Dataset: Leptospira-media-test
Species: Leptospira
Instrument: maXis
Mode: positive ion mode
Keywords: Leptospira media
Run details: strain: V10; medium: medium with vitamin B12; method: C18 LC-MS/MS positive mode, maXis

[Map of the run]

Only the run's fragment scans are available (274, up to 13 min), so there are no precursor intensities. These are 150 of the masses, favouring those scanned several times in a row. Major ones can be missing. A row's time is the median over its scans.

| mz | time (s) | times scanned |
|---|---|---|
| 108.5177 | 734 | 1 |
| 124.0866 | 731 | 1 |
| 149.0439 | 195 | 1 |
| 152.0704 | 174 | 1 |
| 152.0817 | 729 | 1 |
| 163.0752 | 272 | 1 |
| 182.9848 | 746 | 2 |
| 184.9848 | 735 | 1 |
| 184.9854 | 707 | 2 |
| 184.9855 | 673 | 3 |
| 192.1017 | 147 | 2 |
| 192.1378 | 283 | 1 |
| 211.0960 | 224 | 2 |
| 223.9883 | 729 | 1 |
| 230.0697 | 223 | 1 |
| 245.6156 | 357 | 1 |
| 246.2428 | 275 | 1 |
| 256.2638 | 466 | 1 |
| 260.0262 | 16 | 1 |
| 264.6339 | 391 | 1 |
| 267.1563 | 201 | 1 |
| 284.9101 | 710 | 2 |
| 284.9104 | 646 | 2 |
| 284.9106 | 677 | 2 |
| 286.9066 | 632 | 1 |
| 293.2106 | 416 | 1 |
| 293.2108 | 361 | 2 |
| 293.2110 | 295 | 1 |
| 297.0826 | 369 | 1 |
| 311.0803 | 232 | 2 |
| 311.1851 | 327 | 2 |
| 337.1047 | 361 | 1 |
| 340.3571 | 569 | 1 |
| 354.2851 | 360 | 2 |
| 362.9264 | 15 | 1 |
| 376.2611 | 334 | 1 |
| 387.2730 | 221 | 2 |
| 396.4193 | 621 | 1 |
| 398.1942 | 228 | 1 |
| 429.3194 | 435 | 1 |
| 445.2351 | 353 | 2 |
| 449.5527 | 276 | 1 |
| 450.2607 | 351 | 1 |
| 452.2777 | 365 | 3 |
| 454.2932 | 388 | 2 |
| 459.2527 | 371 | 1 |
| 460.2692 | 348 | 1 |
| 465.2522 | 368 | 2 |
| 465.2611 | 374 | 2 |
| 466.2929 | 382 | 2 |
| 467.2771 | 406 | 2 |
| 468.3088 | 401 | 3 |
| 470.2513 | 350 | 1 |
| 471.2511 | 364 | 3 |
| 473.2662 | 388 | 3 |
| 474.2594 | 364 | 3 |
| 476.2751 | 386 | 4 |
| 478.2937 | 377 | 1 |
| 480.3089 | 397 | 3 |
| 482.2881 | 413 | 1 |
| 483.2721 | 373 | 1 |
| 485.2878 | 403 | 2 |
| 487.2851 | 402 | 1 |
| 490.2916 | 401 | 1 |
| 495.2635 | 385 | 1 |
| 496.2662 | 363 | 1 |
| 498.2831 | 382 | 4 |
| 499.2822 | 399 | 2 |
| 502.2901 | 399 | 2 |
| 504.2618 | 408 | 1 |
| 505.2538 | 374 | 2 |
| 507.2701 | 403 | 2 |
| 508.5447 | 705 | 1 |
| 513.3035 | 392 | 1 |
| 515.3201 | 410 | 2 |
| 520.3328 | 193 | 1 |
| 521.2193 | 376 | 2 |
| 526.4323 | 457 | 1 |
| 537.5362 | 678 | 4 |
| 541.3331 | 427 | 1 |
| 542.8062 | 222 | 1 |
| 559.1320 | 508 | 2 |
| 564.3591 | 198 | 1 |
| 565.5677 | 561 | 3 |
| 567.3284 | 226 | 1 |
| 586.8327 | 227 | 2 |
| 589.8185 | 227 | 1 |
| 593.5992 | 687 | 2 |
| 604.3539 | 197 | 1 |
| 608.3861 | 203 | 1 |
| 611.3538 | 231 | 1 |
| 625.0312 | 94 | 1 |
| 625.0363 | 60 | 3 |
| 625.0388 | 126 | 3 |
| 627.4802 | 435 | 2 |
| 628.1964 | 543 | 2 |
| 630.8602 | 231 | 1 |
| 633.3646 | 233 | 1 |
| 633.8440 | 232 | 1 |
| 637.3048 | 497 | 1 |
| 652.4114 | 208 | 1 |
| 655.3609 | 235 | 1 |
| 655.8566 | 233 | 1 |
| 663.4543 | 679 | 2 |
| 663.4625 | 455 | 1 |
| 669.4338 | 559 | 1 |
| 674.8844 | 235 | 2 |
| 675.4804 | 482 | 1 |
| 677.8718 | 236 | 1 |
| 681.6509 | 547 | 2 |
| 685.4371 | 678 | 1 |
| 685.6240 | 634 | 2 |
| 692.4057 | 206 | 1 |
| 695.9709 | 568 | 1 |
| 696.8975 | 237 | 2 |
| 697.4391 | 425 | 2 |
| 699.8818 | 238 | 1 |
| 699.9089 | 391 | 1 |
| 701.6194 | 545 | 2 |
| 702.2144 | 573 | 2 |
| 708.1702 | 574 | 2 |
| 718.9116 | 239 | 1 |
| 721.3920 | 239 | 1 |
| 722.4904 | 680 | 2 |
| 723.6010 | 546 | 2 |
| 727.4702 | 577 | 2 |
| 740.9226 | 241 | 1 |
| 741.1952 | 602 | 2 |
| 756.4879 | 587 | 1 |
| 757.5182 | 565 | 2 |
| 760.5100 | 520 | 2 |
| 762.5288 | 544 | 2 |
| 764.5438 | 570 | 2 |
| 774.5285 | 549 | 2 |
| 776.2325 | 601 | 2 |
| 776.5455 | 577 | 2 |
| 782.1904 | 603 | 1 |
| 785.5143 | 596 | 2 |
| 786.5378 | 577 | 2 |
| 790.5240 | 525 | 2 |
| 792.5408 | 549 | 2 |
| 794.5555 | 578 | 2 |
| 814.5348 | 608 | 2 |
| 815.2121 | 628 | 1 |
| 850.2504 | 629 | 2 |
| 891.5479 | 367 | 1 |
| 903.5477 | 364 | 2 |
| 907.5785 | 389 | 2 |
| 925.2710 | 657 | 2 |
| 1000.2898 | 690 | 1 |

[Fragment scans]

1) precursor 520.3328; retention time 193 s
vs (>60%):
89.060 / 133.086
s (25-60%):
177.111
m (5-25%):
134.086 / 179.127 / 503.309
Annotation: Putatively undecaethylene glycol (C22H46O12, [M+NH4]+): OCCOCCOCCOCCOCCOCCOCCOCCOCCOCCOCCO. Compound class: Organooxygen compounds.
Peak assignments:
  177.111 C8H17O4+
  133.086 C6H13O3+
  89.060 C4H9O2+

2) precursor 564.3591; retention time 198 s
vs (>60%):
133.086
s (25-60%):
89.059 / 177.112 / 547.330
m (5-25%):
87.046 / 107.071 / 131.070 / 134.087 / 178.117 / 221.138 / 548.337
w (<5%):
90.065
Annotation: Level 3: C24H50O13 | [M+NH4]+ | dodecaethylene glycol or isomer | OCCOCCOCCOCCOCCOCCOCCOCCOCCOCCOCCOCCO. Compound class: Organic oxygen compounds > Organooxygen compounds.
Peak assignments:
  547.330 C24H51O13+ (loss of NH3)
  221.138 C10H21O5+
  177.112 C8H17O4+
  133.086 C6H13O3+
  131.070 C6H11O3+
  89.059 C4H9O2+

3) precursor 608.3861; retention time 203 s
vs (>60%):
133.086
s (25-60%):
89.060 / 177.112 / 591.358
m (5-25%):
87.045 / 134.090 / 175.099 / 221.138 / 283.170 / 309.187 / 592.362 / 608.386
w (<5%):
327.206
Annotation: [M+NH4]+ of C26H54O14. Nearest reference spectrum HO-PEG13-OH, OCCOCCOCCOCCOCCOCCOCCOCCOCCOCCOCCOCCOCCO; the fit is partial, so an isomer is as likely.
Peak assignments:
  608.386 C26H58NO14+ (precursor)
  221.138 C10H21O5+
  177.112 C8H17O4+
  133.086 C6H13O3+
  89.060 C4H9O2+

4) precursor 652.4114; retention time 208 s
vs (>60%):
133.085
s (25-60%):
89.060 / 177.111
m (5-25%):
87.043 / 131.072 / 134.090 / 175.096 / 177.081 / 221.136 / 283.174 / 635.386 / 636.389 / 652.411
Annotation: [M+NH4]+ of C28H58O15. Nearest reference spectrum HO-PEG14-OH, OCCOCCOCCOCCOCCOCCOCCOCCOCCOCCOCCOCCOCCOCCO; the fit is partial, so an isomer is as likely.
Peak assignments:
  652.411 C28H62NO15+ (precursor)
  635.386 C28H59O15+ (loss of NH3)
  177.111 C8H17O4+
  175.096 C8H15O4+
  133.085 C6H13O3+
  131.072 C9H9N+•
  89.060 C4H9O2+
  87.043 C4H7O2+

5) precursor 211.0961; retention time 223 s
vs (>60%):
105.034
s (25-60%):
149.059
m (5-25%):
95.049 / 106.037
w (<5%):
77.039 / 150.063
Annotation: [M+H]+ of C11H14O4, probably 2-(2-Hydroxyethoxy)ethyl benzoate, O=C(OCCOCCO)c1ccccc1. Likely class: Benzene and substituted derivatives.
Peak assignments:
  149.059 C9H9O2+ (loss of C2H6O2)
  105.034 C7H5O+ benzoyl
  95.049 C6H7O+
  77.039 C6H5+ phenyl
Structure candidates for C11H14O4 [M+H]+, most likely first:
  2-(2-Hydroxyethoxy)ethyl benzoate, O=C(OCCOCCO)c1ccccc1, p=0.75
  other, p=0.25

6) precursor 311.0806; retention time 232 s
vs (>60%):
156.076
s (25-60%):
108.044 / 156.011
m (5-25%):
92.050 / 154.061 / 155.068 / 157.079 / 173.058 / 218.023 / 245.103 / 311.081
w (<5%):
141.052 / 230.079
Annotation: [M+H]+ of C12H14N4O4S, probably Sulfadimethoxine, COc1cc(NS(=O)(=O)c2ccc(N)cc2)nc(OC)n1. Likely class: Benzene and substituted derivatives.
Peak assignments:
  311.081 C12H15N4O4S+ (precursor)
  245.103 C12H13N4O2+ (loss of H2O2S)
  218.023 C6H8N3O4S+ (loss of C6H7N)
  156.076 C6H10N3O2+
  156.011 C6H6NO2S+
  154.061 C6H8N3O2+
  108.044 C6H6NO+
  92.050 C6H6N+
Structure candidates for C12H14N4O4S [M+H]+, most likely first:
  Sulfadimethoxine, COc1cc(NS(=O)(=O)c2ccc(N)cc2)nc(OC)n1, p=0.79
  sulphamoprine, COc1cc(OC)nc(NS(=O)(=O)c2ccc(N)cc2)n1, p=0.09
  Sulfadoxine, COc1ncnc(NS(=O)(=O)c2ccc(N)cc2)c1OC, p=0.05
  other, p=0.07

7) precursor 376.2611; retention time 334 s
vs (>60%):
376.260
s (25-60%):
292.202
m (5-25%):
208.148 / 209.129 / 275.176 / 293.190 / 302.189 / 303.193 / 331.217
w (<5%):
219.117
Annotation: [M+H]+ of C21H33N3O3; best candidate, uncertain: CC(C)(C)C(=O)Nc1cc(NC(=O)C(C)(C)C)cc(NC(=O)C(C)(C)C)c1. Likely class: Benzene and substituted derivatives.
Peak assignments:
  376.260 C21H34N3O3+ (precursor)
  302.189 C19H26O3+•
  292.202 C16H26N3O2+ (loss of C5H8O)
  275.176 C16H23N2O2+
  209.129 C11H17N2O2+
Structure candidates for C21H33N3O3 [M+H]+, most likely first:
  CC(C)(C)C(=O)Nc1cc(NC(=O)C(C)(C)C)cc(NC(=O)C(C)(C)C)c1, p=0.68
  other, p=0.32

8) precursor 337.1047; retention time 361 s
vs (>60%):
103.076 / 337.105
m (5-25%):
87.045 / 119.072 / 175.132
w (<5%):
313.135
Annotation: [M+Na]+ of C18H18O5, probably Diethylene glycol dibenzoate, O=C(OCCOCCOC(=O)c1ccccc1)c1ccccc1. This scan alone may not settle the call.
Peak assignments:
  337.105 C18H18NaO5+ (precursor)
  103.076 C5H11O2+
  87.045 C4H7O2+
Structure candidates for C18H18O5 [M+Na]+, most likely first:
  Diethylene glycol dibenzoate, O=C(OCCOCCOC(=O)c1ccccc1)c1ccccc1, p=0.72
  other, p=0.28

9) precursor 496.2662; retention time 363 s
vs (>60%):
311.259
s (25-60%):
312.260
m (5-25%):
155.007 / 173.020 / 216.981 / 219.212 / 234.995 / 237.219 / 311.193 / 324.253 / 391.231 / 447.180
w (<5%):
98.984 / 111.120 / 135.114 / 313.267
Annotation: A weak lead: LPS 16:1, C22H42NO9P, [M+H]+.
Peak assignments:
  324.253 C19H34NO3+
  311.259 C19H35O3+
  237.219 C16H29O+
  173.020 C3H10O6P+
  98.984 H4O4P+

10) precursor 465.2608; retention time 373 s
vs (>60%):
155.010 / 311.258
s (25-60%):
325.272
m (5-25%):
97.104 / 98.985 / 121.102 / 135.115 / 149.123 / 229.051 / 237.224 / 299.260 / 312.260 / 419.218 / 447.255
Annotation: A weak lead: LPG 16:1, C22H43O9P, [M+H-H2O]+.
Peak assignments:
  419.218 C20H36O7P+ (loss of C2H6O)
  325.272 C20H37O3+
  311.258 C19H35O3+
  155.010 C3H8O5P+
  121.102 C9H13+
  98.985 H4O4P+

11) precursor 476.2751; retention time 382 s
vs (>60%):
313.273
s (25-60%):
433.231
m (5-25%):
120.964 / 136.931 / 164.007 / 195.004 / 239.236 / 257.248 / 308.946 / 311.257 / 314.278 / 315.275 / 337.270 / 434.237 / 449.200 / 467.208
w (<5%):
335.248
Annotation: Likely the lipid LPE 16:0 (C21H44NO7P, [M+Na]+).
Peak assignments:
  433.231 C19H39NaO7P+ (loss of C2H5N)
  337.270 C19H38NaO3+
  313.273 C19H37O3+
  311.257 C19H35O3+
  257.248 C16H33O2+
  239.236 C16H31O+

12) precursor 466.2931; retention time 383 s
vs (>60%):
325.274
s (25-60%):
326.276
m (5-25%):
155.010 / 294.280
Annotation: [M+H]+ of LPE 17:1, C22H44NO7P (rule-based lipid annotation).
Peak assignments:
  325.274 C20H37O3+
  294.280 C19H36NO+
  155.010 C3H8O5P+

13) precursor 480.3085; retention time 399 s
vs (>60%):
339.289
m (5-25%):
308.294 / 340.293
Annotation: Level 3: LPE 18:1 | C23H46NO7P | [M+H]+. The chain is known only by its carbons and double bonds.
Peak assignments:
  339.289 C21H39O3+
  308.294 C20H38NO+

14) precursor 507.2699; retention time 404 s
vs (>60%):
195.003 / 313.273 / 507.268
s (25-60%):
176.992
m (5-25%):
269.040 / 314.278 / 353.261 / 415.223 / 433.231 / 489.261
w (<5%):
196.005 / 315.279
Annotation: Lipid LPG 16:0 (C22H45O9P, [M+Na]+); chains and positions are not fixed.
Peak assignments:
  507.268 C22H45NaO9P+ (precursor)
  489.261 C22H43NaO8P+ (loss of H2O)
  433.231 C19H39NaO7P+ (loss of C3H6O2)
  313.273 C19H37O3+
  195.003 C3H9NaO6P+
  176.992 C3H7NaO5P+

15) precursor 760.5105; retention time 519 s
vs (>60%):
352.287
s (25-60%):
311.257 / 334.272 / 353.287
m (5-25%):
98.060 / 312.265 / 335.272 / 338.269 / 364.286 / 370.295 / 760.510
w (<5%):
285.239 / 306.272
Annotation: [M+H]+ of C40H74NO10P; a weak lead is CCCCCCC=CCCCCCCCC(=O)OCC(O)COP(=O)(O)OCC(NC(=O)CCCCCCCC=CCCCCCCCC)C(=O)O or something close to it. Likely class: Glycerophospholipids.
Peak assignments:
  760.510 C40H75NO10P+ (precursor)
  370.295 C21H40NO4+
  364.286 C22H38NO3+
  338.269 C20H36NO3+
  334.272 C21H36NO2+
  311.257 C19H35O3+
  98.060 C5H8NO+

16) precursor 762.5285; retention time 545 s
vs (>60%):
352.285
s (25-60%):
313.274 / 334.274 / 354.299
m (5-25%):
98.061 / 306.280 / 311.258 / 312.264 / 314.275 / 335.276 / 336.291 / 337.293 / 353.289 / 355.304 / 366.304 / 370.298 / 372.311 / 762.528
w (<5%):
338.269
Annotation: [M+H]+ of C40H76NO10P; a weak lead is CCCCCCCCC=CCCCCCCCC(=O)NC(COP(=O)(O)OCC(O)COC(=O)CCCCCCCCCCCCCCC)C(=O)O or something close to it. Likely class: Glycerophospholipids.
Peak assignments:
  762.528 C40H77NO10P+ (precursor)
  372.311 C21H42NO4+
  354.299 C21H40NO3+
  352.285 C21H38NO3+
  338.269 C20H36NO3+
  336.291 C21H38NO2+
  334.274 C21H36NO2+
  313.274 C19H37O3+
  311.258 C19H35O3+
  306.280 C20H36NO+

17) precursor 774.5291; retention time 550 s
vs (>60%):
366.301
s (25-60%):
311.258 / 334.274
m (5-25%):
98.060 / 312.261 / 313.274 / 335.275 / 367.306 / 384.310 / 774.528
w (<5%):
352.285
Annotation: [M+H]+ of C41H76NO10P; probably CCCCCCC=CCCCCCCCC(=O)OCC(O)COP(=O)(O)OCC(NC(=O)CCCCCCCC=CCCCCCCCCC)C(=O)O or a near isomer.
Peak assignments:
  384.310 C22H42NO4+
  366.301 C22H40NO3+
  352.285 C21H38NO3+
  334.274 C21H36NO2+
  313.274 C19H37O3+
  311.258 C19H35O3+
  98.060 C5H8NO+

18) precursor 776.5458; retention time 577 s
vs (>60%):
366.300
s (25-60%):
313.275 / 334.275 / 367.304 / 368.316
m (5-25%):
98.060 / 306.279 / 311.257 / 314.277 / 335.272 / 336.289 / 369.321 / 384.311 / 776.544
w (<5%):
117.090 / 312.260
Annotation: [M+H]+ of C41H78NO10P; a weak lead is CCCCCCCCCC=CCCCCCCCC(=O)NC(COP(=O)(O)OCC(O)COC(=O)CCCCCCCCCCCCCCC)C(=O)O or something close to it. Likely class: Glycerophospholipids.
Peak assignments:
  776.544 C41H79NO10P+ (precursor)
  384.311 C22H42NO4+
  368.316 C22H42NO3+
  366.300 C22H40NO3+
  336.289 C21H38NO2+
  334.275 C21H36NO2+
  313.275 C19H37O3+
  311.257 C19H35O3+
  306.279 C20H36NO+
  98.060 C5H8NO+

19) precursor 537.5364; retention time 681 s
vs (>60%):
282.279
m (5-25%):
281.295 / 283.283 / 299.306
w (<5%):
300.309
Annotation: [M+H]+ of C34H68N2O2; a weak lead is N-[2-(hexadecanoylamino)ethyl]hexadecanamide, CCCCCCCCCCCCCCCC(=O)NCCNC(=O)CCCCCCCCCCCCCCC or something close to it. Likely class: Fatty Acyls.
Peak assignments:
  299.306 C18H39N2O+
  282.279 C18H36NO+
  281.295 C18H37N2+

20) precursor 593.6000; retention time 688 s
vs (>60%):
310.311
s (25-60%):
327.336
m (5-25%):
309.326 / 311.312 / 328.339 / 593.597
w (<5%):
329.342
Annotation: [M+H]+ of C38H76N2O2; probably CCCCCCCCCCCCCCCCCC(=O)NCCNC(=O)CCCCCCCCCCCCCCCCC or a near isomer. Likely class: Fatty Acyls.
Peak assignments:
  593.597 C38H77N2O2+ (precursor)
  327.336 C20H43N2O+
  310.311 C20H40NO+
  309.326 C20H41N2+

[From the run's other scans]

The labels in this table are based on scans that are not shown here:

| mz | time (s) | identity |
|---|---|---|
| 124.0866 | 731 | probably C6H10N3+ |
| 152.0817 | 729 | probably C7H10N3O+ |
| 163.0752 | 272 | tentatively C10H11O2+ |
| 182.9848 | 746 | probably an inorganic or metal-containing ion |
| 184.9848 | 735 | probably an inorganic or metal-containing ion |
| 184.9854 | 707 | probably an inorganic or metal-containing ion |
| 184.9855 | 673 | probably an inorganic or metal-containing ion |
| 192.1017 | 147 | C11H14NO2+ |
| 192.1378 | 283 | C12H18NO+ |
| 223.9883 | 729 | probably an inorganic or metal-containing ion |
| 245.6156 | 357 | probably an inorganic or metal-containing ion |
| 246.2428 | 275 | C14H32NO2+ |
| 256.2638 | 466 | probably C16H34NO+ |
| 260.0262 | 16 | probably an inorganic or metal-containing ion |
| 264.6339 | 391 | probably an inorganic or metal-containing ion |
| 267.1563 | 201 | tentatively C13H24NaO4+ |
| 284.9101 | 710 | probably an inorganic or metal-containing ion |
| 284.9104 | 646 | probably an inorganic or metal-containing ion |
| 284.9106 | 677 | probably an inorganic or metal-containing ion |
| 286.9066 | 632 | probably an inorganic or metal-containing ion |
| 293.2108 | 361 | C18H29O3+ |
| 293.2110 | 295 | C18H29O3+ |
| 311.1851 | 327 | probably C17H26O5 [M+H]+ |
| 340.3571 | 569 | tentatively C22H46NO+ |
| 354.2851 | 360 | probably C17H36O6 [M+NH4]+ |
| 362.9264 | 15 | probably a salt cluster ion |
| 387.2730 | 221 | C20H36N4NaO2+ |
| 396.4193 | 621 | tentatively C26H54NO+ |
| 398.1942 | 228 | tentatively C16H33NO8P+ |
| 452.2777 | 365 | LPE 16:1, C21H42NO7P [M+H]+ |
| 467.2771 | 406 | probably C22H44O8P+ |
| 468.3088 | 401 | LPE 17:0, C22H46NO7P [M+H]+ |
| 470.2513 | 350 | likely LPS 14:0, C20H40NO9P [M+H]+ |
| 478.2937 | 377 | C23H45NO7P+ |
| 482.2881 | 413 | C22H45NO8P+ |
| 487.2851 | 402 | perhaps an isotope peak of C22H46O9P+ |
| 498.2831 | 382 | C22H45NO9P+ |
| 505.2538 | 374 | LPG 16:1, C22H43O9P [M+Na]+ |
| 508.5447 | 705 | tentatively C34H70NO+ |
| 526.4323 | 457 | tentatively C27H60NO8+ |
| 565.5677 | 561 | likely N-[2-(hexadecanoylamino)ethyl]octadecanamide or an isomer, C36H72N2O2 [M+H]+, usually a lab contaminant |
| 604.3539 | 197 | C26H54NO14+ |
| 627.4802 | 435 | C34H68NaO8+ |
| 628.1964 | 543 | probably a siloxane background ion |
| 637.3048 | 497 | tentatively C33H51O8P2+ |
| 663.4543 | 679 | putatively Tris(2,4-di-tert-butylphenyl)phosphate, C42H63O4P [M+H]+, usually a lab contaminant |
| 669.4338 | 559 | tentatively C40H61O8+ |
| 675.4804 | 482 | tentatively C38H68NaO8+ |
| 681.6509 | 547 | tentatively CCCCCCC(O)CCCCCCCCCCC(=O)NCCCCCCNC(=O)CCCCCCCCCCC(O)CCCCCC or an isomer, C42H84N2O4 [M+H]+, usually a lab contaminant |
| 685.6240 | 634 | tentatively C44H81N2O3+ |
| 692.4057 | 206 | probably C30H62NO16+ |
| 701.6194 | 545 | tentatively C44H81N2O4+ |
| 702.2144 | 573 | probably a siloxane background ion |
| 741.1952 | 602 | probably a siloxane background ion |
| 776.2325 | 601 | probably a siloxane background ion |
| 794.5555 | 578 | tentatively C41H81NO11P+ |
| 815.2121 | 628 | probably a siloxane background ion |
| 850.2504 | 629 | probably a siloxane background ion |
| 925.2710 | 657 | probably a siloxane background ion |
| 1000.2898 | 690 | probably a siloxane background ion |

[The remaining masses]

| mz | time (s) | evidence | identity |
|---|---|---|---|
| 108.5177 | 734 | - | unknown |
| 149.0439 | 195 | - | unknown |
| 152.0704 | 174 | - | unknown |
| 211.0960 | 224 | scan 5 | likely 2-(2-Hydroxyethoxy)ethyl benzoate, C11H14O4 [M+H]+, usually a lab contaminant |
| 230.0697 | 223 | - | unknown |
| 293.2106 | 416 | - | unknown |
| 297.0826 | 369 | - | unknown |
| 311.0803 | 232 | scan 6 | likely Sulfadimethoxine, C12H14N4O4S [M+H]+, often an added standard |
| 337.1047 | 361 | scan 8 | likely Diethylene glycol dibenzoate, C18H18O5 [M+Na]+, usually a lab contaminant |
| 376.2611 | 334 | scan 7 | tentatively CC(C)(C)C(=O)Nc1cc(NC(=O)C(C)(C)C)cc(NC(=O)C(C)(C)C)c1, C21H33N3O3 [M+H]+, usually a lab contaminant |
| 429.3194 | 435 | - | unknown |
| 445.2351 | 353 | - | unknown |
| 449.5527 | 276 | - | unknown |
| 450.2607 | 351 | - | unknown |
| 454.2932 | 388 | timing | probably [M+H]+ of the molecule that gives 476.2751 (likely LPE 16:0) |
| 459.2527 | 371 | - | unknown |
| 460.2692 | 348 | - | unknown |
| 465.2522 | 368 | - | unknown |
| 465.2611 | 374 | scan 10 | tentatively LPG 16:1, C22H43O9P [M+H-H2O]+ |
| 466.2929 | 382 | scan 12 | LPE 17:1, C22H44NO7P [M+H]+ |
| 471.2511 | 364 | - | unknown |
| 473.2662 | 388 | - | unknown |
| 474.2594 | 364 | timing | probably [M+Na]+ of the molecule that gives 452.2777 (LPE 16:1) |
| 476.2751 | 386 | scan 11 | likely LPE 16:0, C21H44NO7P [M+Na]+ |
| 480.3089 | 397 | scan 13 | LPE 18:1, C23H46NO7P [M+H]+ |
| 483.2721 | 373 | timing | probably [M+H]+ of the molecule that gives 505.2538 (LPG 16:1) |
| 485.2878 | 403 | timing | probably [M+H]+ of the molecule that gives 507.2701 (LPG 16:0) |
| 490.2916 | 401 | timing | probably [M+Na]+ of the molecule that gives 468.3088 (LPE 17:0) |
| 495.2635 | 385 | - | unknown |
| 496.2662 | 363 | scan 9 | tentatively LPS 16:1, C22H42NO9P [M+H]+ |
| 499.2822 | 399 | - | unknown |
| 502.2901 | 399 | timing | probably [M+Na]+ of the molecule that gives 480.3089 (LPE 18:1) |
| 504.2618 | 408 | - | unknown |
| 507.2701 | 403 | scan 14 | LPG 16:0, C22H45O9P [M+Na]+ |
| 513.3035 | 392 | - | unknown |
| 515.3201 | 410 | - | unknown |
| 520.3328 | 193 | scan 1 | putatively undecaethylene glycol, C22H46O12 [M+NH4]+, usually a lab contaminant |
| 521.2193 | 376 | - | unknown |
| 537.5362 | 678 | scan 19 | tentatively N-[2-(hexadecanoylamino)ethyl]hexadecanamide or an isomer, C34H68N2O2 [M+H]+, usually a lab contaminant |
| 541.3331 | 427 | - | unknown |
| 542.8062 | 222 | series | likely a PEG-type polymer or detergent, one of a series with steps of C2H4O |
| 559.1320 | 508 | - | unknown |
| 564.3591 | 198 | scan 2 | tentatively dodecaethylene glycol or an isomer, C24H50O13 [M+NH4]+, usually a lab contaminant |
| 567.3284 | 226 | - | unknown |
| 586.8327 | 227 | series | likely a PEG-type polymer or detergent, one of a series with steps of C2H4O |
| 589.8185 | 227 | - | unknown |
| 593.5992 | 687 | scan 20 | likely CCCCCCCCCCCCCCCCCC(=O)NCCNC(=O)CCCCCCCCCCCCCCCCC or an isomer, C38H76N2O2 [M+H]+, usually a lab contaminant |
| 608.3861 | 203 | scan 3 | tentatively HO-PEG13-OH or an isomer, C26H54O14 [M+NH4]+, usually a lab contaminant |
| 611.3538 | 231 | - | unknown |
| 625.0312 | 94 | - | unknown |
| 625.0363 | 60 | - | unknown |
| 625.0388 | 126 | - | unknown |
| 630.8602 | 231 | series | likely a PEG-type polymer or detergent, one of a series with steps of C2H4O |
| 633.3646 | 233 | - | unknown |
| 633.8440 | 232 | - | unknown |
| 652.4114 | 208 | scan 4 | tentatively HO-PEG14-OH or an isomer, C28H58O15 [M+NH4]+, usually a lab contaminant |
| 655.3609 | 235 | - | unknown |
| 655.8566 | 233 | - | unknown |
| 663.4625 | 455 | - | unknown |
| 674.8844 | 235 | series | likely a PEG-type polymer or detergent, one of a series with steps of C2H4O |
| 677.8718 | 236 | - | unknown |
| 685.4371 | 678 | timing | probably [M+Na]+ of the molecule that gives 663.4543 (putatively Tris(2,4-di-tert-butylphenyl)phosphate), usually a lab contaminant |
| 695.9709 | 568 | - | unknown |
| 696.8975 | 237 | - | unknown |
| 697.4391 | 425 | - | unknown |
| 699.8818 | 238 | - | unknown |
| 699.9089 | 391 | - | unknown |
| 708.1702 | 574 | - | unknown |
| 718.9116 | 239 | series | likely a PEG-type polymer or detergent, one of a series with steps of C2H4O |
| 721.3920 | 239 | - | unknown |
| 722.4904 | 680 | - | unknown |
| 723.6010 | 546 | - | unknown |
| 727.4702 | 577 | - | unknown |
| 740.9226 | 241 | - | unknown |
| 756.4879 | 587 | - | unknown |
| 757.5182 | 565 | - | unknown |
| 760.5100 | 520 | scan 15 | tentatively CCCCCCC=CCCCCCCCC(=O)OCC(O)COP(=O)(O)OCC(NC(=O)CCCCCCCC=CCCCCCCCC)C(=O)O or an isomer, C40H74NO10P [M+H]+ |
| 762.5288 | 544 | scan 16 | tentatively CCCCCCCCC=CCCCCCCCC(=O)NC(COP(=O)(O)OCC(O)COC(=O)CCCCCCCCCCCCCCC)C(=O)O or an isomer, C40H76NO10P [M+H]+ |
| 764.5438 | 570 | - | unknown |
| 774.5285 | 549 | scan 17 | likely CCCCCCC=CCCCCCCCC(=O)OCC(O)COP(=O)(O)OCC(NC(=O)CCCCCCCC=CCCCCCCCCC)C(=O)O or an isomer, C41H76NO10P [M+H]+ |
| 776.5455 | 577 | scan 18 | tentatively CCCCCCCCCC=CCCCCCCCC(=O)NC(COP(=O)(O)OCC(O)COC(=O)CCCCCCCCCCCCCCC)C(=O)O or an isomer, C41H78NO10P [M+H]+ |
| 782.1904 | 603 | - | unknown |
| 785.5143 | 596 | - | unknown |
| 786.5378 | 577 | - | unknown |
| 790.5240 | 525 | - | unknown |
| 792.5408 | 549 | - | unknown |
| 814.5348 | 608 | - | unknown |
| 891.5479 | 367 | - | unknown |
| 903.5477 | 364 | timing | probably [2M+H]+ of the molecule that gives 452.2777 (LPE 16:1) |
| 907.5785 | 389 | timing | probably [2M+H]+ of the molecule that gives 476.2751 (likely LPE 16:0) |

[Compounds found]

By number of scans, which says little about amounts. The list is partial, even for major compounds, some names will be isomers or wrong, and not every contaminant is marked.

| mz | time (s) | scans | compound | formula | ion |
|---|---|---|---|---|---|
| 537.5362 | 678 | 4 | tentatively N-[2-(hexadecanoylamino)ethyl]hexadecanamide or an isomer, usually a lab contaminant | C34H68N2O2 | [M+H]+ |
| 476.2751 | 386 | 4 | likely LPE 16:0 | C21H44NO7P | [M+Na]+ |
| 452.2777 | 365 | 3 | LPE 16:1 | C21H42NO7P | [M+H]+ |
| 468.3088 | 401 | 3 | LPE 17:0 | C22H46NO7P | [M+H]+ |
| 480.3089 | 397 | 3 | LPE 18:1 | C23H46NO7P | [M+H]+ |
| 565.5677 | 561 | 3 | likely N-[2-(hexadecanoylamino)ethyl]octadecanamide or an isomer, usually a lab contaminant | C36H72N2O2 | [M+H]+ |
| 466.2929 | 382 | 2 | LPE 17:1 | C22H44NO7P | [M+H]+ |
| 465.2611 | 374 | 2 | tentatively LPG 16:1 | C22H43O9P | [M+H-H2O]+ |
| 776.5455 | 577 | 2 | tentatively CCCCCCCCCC=CCCCCCCCC(=O)NC(COP(=O)(O)OCC(O)COC(=O)CCCCCCCCCCCCCCC)C(=O)O or an isomer | C41H78NO10P | [M+H]+ |
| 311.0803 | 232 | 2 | likely Sulfadimethoxine, often an added standard | C12H14N4O4S | [M+H]+ |
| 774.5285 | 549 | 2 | likely CCCCCCC=CCCCCCCCC(=O)OCC(O)COP(=O)(O)OCC(NC(=O)CCCCCCCC=CCCCCCCCCC)C(=O)O or an isomer | C41H76NO10P | [M+H]+ |
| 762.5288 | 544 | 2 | tentatively CCCCCCCCC=CCCCCCCCC(=O)NC(COP(=O)(O)OCC(O)COC(=O)CCCCCCCCCCCCCCC)C(=O)O or an isomer | C40H76NO10P | [M+H]+ |
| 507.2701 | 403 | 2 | LPG 16:0 | C22H45O9P | [M+Na]+ |
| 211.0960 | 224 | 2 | likely 2-(2-Hydroxyethoxy)ethyl benzoate, usually a lab contaminant | C11H14O4 | [M+H]+ |
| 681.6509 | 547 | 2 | tentatively CCCCCCC(O)CCCCCCCCCCC(=O)NCCCCCCNC(=O)CCCCCCCCCCC(O)CCCCCC or an isomer, usually a lab contaminant | C42H84N2O4 | [M+H]+ |
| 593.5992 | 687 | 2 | likely CCCCCCCCCCCCCCCCCC(=O)NCCNC(=O)CCCCCCCCCCCCCCCCC or an isomer, usually a lab contaminant | C38H76N2O2 | [M+H]+ |
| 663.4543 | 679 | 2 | putatively Tris(2,4-di-tert-butylphenyl)phosphate, usually a lab contaminant | C42H63O4P | [M+H]+ |
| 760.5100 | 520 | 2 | tentatively CCCCCCC=CCCCCCCCC(=O)OCC(O)COP(=O)(O)OCC(NC(=O)CCCCCCCC=CCCCCCCCC)C(=O)O or an isomer | C40H74NO10P | [M+H]+ |
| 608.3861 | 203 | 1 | tentatively HO-PEG13-OH or an isomer, usually a lab contaminant | C26H54O14 | [M+NH4]+ |
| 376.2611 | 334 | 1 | tentatively CC(C)(C)C(=O)Nc1cc(NC(=O)C(C)(C)C)cc(NC(=O)C(C)(C)C)c1, usually a lab contaminant | C21H33N3O3 | [M+H]+ |
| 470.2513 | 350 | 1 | likely LPS 14:0 | C20H40NO9P | [M+H]+ |
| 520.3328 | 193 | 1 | putatively undecaethylene glycol, usually a lab contaminant | C22H46O12 | [M+NH4]+ |
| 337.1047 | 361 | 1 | likely Diethylene glycol dibenzoate, usually a lab contaminant | C18H18O5 | [M+Na]+ |
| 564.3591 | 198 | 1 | tentatively dodecaethylene glycol or an isomer, usually a lab contaminant | C24H50O13 | [M+NH4]+ |
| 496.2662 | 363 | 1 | tentatively LPS 16:1 | C22H42NO9P | [M+H]+ |
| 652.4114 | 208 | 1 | tentatively HO-PEG14-OH or an isomer, usually a lab contaminant | C28H58O15 | [M+NH4]+ |